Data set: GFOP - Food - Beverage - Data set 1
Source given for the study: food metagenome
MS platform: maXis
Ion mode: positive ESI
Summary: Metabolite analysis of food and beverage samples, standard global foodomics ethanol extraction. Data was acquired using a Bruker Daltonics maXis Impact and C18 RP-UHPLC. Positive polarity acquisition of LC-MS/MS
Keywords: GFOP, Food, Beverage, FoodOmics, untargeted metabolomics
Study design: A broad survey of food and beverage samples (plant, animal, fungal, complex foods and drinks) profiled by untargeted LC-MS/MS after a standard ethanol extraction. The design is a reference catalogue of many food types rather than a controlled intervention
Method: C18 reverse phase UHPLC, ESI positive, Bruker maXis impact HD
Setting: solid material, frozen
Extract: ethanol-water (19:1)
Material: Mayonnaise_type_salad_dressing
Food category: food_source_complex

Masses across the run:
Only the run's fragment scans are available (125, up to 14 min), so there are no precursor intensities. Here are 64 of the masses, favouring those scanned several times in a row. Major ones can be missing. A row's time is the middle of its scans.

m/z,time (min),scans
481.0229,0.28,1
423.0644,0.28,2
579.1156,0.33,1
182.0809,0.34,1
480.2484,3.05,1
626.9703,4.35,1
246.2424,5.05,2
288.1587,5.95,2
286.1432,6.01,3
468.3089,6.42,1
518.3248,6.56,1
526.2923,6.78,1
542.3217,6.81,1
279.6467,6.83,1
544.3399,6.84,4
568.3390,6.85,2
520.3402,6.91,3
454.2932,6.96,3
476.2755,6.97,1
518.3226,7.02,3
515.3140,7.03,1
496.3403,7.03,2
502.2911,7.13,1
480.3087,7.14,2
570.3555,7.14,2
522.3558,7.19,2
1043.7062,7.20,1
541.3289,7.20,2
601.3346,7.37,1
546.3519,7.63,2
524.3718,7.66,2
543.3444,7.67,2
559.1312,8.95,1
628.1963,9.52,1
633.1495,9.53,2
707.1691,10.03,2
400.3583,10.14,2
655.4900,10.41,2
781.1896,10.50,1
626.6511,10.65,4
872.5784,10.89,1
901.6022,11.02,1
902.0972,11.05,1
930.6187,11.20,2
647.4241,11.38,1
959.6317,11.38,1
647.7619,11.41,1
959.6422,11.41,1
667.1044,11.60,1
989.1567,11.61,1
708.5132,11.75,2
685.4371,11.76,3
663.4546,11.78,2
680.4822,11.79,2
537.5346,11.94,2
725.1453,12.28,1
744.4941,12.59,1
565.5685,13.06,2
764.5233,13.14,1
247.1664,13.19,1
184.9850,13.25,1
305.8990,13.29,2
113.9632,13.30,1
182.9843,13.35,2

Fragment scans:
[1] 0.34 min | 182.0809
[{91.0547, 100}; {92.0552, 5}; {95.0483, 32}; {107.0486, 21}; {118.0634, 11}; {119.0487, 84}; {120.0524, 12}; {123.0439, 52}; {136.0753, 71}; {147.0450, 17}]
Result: Neutral formula C9H11NO3 ([M+H]+); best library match Tyrosine, SMILES NC(Cc1ccc(O)cc1)C(=O)O. The isomer 3-Hydroxyphenylalanine (NC(Cc1cccc(O)c1)C(=O)O) fits about as well.
Peak formulas, by exact mass:
  91.0547 C7H7+ (C2H5NO3 lost)
  95.0483 C6H7O+ (C3H5NO2 lost)
  119.0487 C8H7O+ (CH5NO2 lost)
  123.0439 C7H7O2+ (C2H5NO lost)
  136.0753 C8H10NO+ (CH2O2 lost)

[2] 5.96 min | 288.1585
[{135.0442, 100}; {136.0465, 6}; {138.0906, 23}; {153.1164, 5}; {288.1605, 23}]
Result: [M+H]+, C17H21NO3, C1CCCCN1C(=O)C=CCCc1ccc2c(c1)OCO2, Piperanine [level 2].
Peak formulas, by exact mass:
  135.0442 C8H7O2+ methylenedioxybenzyl or methoxybenzoyl
  138.0906 C8H12NO+ (piece *C=CC(=O)N1CCCCC1)
  288.1605 precursor

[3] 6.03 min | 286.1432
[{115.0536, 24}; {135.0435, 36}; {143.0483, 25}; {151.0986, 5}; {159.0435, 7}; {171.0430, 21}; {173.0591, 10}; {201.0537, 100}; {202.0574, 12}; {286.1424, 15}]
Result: Putatively Piperine (C17H19NO3, [M+H]+): O=C(C=CC=Cc1ccc2c(c1)OCO2)N1CCCCC1.
Peak formulas, by exact mass:
  115.0536 C9H7+ (C8H13NO3 lost)
  135.0435 C8H7O2+ (C9H13NO lost)
  143.0483 C10H7O+ (C7H13NO2 lost)
  159.0435 C10H7O2+ (C7H13NO lost)
  171.0430 C11H7O2+ (C6H13NO lost)
  173.0591 C11H9O2+ (piece *C=CC=Cc1ccc2c(c1)OCO2)
  201.0537 C12H9O3+ (piece *C(=O)C=CC=Cc1ccc2c(c1)OCO2)
  286.1424 precursor

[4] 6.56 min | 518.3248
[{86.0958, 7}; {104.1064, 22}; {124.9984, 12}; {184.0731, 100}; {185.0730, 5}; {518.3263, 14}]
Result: Lipid: LPC 18:3 (C26H48NO7P, [M+H]+). Double-bond position and branching are not determined.
Peak formulas, by exact mass:
  86.0958 C5H12N+
  104.1064 C5H14NO+
  184.0731 C5H15NO4P+
  518.3263 precursor

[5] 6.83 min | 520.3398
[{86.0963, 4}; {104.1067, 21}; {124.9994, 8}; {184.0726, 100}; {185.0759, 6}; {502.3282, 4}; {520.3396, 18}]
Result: Lipid: LPC 18:2 (C26H50NO7P, [M+H]+).
Peak formulas, by exact mass:
  86.0963 C5H12N+
  104.1067 C5H14NO+
  124.9994 C2H6O4P+
  184.0726 C5H15NO4P+
  502.3282 C26H49NO6P+ (H2O lost)
  520.3396 precursor

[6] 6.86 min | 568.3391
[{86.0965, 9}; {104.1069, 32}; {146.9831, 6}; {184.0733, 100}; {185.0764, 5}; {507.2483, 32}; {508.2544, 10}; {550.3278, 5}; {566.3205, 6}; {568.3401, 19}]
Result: Likely the lipid LPC 22:6 (C30H50NO7P, [M+H]+). Estimated probability 0.81.
Peak formulas, by exact mass:
  86.0965 C5H12N+
  104.1069 C5H14NO+
  146.9831 C4H4O4P+
  184.0733 C5H15NO4P+
  550.3278 C30H49NO6P+ (H2O lost)
  568.3401 precursor

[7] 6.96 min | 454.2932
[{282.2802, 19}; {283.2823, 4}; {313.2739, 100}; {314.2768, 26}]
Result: [M+H]+ of LPE 16:0, C21H44NO7P (rule-based lipid annotation). Branching and the place of the chain on the backbone are not determined.
Peak formulas, by exact mass:
  313.2739 C19H37O3+ (C2H8NO4P lost)

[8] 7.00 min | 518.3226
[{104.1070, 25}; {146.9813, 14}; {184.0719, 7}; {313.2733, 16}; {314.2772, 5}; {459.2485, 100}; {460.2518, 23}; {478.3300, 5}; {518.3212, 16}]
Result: Tentative: LPC 16:0 (C24H50NO7P, [M+Na]+).
Peak formulas, by exact mass:
  104.1070 C5H14NO+
  146.9813 C2H5NaO4P+
  313.2733 C19H37O3+
  459.2485 C21H41NaO7P+ (C3H9N lost)

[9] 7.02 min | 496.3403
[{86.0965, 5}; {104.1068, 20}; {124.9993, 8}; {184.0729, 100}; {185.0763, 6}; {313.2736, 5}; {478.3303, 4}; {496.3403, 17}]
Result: Comes out with scan 8, and together they fit one molecule, C24H50NO7P, as [M+Na]+ there and [M+H]+ here. Lipid: LPC 16:0 (C24H50NO7P, [M+H]+).
Peak formulas, by exact mass:
  86.0965 C5H12N+
  104.1068 C5H14NO+
  124.9993 C2H6O4P+
  184.0729 C5H15NO4P+
  313.2736 C19H37O3+ (C5H14NO4P lost)
  496.3403 precursor

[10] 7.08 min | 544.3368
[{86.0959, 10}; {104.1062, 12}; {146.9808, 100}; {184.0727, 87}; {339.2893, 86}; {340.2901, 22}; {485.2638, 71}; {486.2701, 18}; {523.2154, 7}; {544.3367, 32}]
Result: C26H52NNaO7P+; most likely C26H52NO7P as [M+Na]+. No structure assigned. Estimated probability 0.94.
Peak formulas, by exact mass:
  86.0959 C5H12N+
  104.1062 C5H14NO+
  146.9808 C2H5NaO4P+
  339.2893 C21H39O3+
  485.2638 C23H43NaO7P+ (C3H9N lost)
  544.3367 precursor

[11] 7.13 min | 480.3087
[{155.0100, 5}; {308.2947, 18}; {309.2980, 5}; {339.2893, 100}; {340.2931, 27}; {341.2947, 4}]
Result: Fragments are those of a lysophosphatidylethanolamine. Mass fits LPE 18:1, C23H46NO7P, as [M+H]+.
Peak formulas, by exact mass:
  155.0100 C3H8O5P+
  308.2947 C20H38NO+ (C3H9O6P lost)
  339.2893 C21H39O3+ (C2H8NO4P lost)

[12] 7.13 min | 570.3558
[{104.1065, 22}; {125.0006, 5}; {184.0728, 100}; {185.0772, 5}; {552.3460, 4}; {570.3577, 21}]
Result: Lipid: LPC 22:5 (C30H52NO7P, [M+H]+).
Peak formulas, by exact mass:
  104.1065 C5H14NO+
  184.0728 C5H15NO4P+
  570.3577 precursor

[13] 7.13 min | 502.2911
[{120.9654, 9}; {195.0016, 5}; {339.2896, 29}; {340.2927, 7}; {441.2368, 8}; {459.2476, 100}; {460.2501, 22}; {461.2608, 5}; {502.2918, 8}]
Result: Comes out with scan 11, and together they fit one molecule, C23H46NO7P, as [M+H]+ there and [M+Na]+ here. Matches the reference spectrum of LPE 18:1: C23H46NO7P, ion [M+Na]+.
Peak formulas, by exact mass:
  195.0016 C3H9NaO6P+
  339.2896 C21H39O3+ (C2H7NNaO4P lost)
  441.2368 C21H39NaO6P+ (C2H7NO lost)
  459.2476 C21H41NaO7P+ (C2H5N lost)
  502.2918 precursor

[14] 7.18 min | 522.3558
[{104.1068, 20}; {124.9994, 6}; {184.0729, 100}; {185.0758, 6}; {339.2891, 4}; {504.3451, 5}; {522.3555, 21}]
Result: Lipid: LPC 18:1 (C26H52NO7P, [M+H]+).
Peak formulas, by exact mass:
  104.1068 C5H14NO+
  124.9994 C2H6O4P+
  184.0729 C5H15NO4P+
  339.2891 C21H39O3+ (C5H14NO4P lost)
  504.3451 C26H51NO6P+ (H2O lost)
  522.3555 precursor

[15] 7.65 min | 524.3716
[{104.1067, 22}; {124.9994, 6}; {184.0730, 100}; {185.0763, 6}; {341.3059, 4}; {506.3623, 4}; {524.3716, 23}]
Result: Lipid: LPC 18:0 (C26H54NO7P, [M+H]+).
Peak formulas, by exact mass:
  104.1067 C5H14NO+
  124.9994 C2H6O4P+
  184.0730 C5H15NO4P+
  524.3716 precursor

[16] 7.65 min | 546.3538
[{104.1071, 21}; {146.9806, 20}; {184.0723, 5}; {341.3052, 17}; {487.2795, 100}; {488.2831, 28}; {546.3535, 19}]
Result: Elutes with scan 15, and the two masses fit one molecule, C26H54NO7P, as [M+H]+ there and [M+Na]+ here. Lipid LPC 18:0 (C26H54NO7P, [M+Na]+), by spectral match.
Peak formulas, by exact mass:
  104.1071 C5H14NO+
  146.9806 C2H5NaO4P+
  341.3052 C21H41O3+
  487.2795 C23H45NaO7P+ (C3H9N lost)

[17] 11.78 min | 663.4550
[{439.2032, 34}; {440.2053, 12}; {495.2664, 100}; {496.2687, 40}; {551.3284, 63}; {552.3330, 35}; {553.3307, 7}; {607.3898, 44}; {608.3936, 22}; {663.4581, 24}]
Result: Tris(2,4-di-tert-butylphenyl)phosphate, C42H63O4P, [M+H]+, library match (level 2). SMILES CC(C)(C)c1ccc(OP(=O)(Oc2ccc(C(C)(C)C)cc2C(C)(C)C)Oc2ccc(C(C)(C)C)cc2C(C)(C)C)c(C(C)(C)C)c1.
Peak formulas, by exact mass:
  439.2032 C26H32O4P+
  495.2664 C30H40O4P+ (C12H24 lost)
  551.3284 C34H48O4P+ (C8H16 lost)
  552.3330 C34H49O4P+•
  607.3898 C38H56O4P+ (C4H8 lost)
  663.4581 precursor

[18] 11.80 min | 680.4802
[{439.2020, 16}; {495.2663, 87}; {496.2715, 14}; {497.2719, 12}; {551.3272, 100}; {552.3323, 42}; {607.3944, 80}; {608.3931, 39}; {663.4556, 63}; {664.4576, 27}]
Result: Comes out with scan 17, and the two masses fit one molecule, C42H63O4P, as [M+H]+ there and [M+NH4]+ here. Likely Tris(2,4-di-tert-butylphenyl)phosphate, CC(C)(C)c1ccc(OP(=O)(Oc2ccc(C(C)(C)C)cc2C(C)(C)C)Oc2ccc(C(C)(C)C)cc2C(C)(C)C)c(C(C)(C)C)c1 (C42H63O4P, [M+NH4]+). Estimated probability 0.80.
Peak formulas, by exact mass:
  439.2020 C26H32O4P+
  495.2663 C30H40O4P+ (C12H27N lost)
  551.3272 C34H48O4P+ (C8H19N lost)
Possible structures for C42H63O4P [M+NH4]+ (probability):
  Tris(2,4-di-tert-butylphenyl)phosphate, CC(C)(C)c1ccc(OP(=O)(Oc2ccc(C(C)(C)C)cc2C(C)(C)C)Oc2ccc(C(C)(C)C)cc2C(C)(C)C)c(C(C)(C)C)c1 (0.80)
  none of these (0.20)

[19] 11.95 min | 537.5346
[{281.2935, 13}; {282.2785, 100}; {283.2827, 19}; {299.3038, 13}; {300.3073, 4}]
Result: Tentatively N-[2-(hexadecanoylamino)ethyl]hexadecanamide, CCCCCCCCCCCCCCCC(=O)NCCNC(=O)CCCCCCCCCCCCCCC or a related isomer (C34H68N2O2, [M+H]+). Estimated probability 0.68.
Peak formulas, by exact mass:
  281.2935 C18H37N2+
  282.2785 C18H36NO+
  299.3038 C18H39N2O+

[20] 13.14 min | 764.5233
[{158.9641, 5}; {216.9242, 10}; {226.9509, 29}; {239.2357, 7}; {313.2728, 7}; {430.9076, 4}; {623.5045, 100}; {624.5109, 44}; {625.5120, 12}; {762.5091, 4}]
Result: [M+H]+ of PE 38:6, C43H74NO8P (rule-based lipid annotation). Sum composition; the individual chains are not resolved.
Peak formulas, by exact mass:
  239.2357 C16H31O+
  313.2728 C19H37O3+
  623.5045 C37H70NO4P+•
  624.5109 C37H71NO4P+ (C6H4O4 lost)

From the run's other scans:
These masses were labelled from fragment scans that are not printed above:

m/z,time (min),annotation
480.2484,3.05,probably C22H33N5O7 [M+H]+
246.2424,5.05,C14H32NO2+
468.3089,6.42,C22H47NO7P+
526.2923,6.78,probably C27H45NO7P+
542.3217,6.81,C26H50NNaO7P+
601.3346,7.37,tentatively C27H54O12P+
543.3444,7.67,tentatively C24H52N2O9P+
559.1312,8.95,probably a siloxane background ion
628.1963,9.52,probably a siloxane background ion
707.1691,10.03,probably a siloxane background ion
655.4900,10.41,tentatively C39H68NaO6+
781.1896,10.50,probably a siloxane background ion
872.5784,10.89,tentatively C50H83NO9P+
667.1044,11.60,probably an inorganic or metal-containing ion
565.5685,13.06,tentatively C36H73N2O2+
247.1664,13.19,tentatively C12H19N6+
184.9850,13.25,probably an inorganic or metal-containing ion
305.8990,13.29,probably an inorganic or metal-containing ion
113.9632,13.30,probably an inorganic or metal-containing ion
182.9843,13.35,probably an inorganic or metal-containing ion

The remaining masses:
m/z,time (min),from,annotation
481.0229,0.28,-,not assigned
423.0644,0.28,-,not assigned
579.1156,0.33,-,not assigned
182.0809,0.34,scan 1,"putatively Tyrosine or an isomer, C9H11NO3 [M+H]+"
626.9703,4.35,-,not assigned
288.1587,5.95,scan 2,"putatively Piperanine, C17H21NO3 [M+H]+"
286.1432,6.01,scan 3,"putatively Piperine, C17H19NO3 [M+H]+"
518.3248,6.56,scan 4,"LPC 18:3, C26H48NO7P [M+H]+"
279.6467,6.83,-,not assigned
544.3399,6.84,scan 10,probably C26H52NO7P [M+Na]+
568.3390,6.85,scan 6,"likely LPC 22:6, C30H50NO7P [M+H]+"
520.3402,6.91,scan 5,"LPC 18:2, C26H50NO7P [M+H]+"
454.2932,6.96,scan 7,"LPE 16:0, C21H44NO7P [M+H]+"
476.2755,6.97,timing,probably [M+Na]+ of the molecule that gives 454.2932 (LPE 16:0)
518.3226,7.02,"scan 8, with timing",probably [M+Na]+ of the molecule that gives 496.3403 (LPC 16:0)
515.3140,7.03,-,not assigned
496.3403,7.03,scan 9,"LPC 16:0, C24H50NO7P [M+H]+"
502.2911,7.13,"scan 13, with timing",probably [M+Na]+ of the molecule that gives 480.3087 (LPE 18:1)
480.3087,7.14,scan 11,"LPE 18:1, C23H46NO7P [M+H]+"
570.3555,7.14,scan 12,"LPC 22:5, C30H52NO7P [M+H]+"
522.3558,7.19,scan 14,"LPC 18:1, C26H52NO7P [M+H]+"
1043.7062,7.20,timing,probably [2M+H]+ of the molecule that gives 522.3558 (LPC 18:1)
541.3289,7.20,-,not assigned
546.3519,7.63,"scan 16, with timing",probably [M+Na]+ of the molecule that gives 524.3718 (LPC 18:0)
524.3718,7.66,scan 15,"LPC 18:0, C26H54NO7P [M+H]+"
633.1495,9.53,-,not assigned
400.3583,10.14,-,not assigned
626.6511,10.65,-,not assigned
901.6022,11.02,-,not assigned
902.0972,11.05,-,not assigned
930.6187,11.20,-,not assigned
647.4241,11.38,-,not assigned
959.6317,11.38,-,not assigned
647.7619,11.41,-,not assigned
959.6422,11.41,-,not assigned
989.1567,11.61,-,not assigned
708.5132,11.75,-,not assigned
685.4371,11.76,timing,"probably [M+Na]+ of the molecule that gives 663.4546 (putatively Tris(2,4-di-tert-butylphenyl)phosphate), usually a lab contaminant"
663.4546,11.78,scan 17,"putatively Tris(2,4-di-tert-butylphenyl)phosphate, C42H63O4P [M+H]+, usually a lab contaminant"
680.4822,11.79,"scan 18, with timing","probably [M+NH4]+ of the molecule that gives 663.4546 (putatively Tris(2,4-di-tert-butylphenyl)phosphate), usually a lab contaminant"
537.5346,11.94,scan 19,"tentatively N-[2-(hexadecanoylamino)ethyl]hexadecanamide or an isomer, C34H68N2O2 [M+H]+, usually a lab contaminant"
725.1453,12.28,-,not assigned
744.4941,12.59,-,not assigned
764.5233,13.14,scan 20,"PE 38:6, C43H74NO8P [M+H]+"

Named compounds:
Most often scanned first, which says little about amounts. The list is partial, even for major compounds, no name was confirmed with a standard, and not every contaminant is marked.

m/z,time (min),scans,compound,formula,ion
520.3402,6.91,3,LPC 18:2,C26H50NO7P,[M+H]+
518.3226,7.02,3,LPC 16:0,C24H50NO7P,probably [M+Na]+
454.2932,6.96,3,LPE 16:0,C21H44NO7P,[M+H]+
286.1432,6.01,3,putatively Piperine,C17H19NO3,[M+H]+
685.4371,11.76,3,"putatively Tris(2,4-di-tert-butylphenyl)phosphate, usually a lab contaminant",C42H63O4P,probably [M+Na]+
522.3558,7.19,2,LPC 18:1,C26H52NO7P,[M+H]+
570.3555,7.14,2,LPC 22:5,C30H52NO7P,[M+H]+
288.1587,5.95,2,putatively Piperanine,C17H21NO3,[M+H]+
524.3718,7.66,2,LPC 18:0,C26H54NO7P,[M+H]+
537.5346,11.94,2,"tentatively N-[2-(hexadecanoylamino)ethyl]hexadecanamide or an isomer, usually a lab contaminant",C34H68N2O2,[M+H]+
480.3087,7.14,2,LPE 18:1,C23H46NO7P,[M+H]+
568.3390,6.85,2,likely LPC 22:6,C30H50NO7P,[M+H]+
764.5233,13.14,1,PE 38:6,C43H74NO8P,[M+H]+
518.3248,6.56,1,LPC 18:3,C26H48NO7P,[M+H]+
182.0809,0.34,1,putatively Tyrosine or an isomer,C9H11NO3,[M+H]+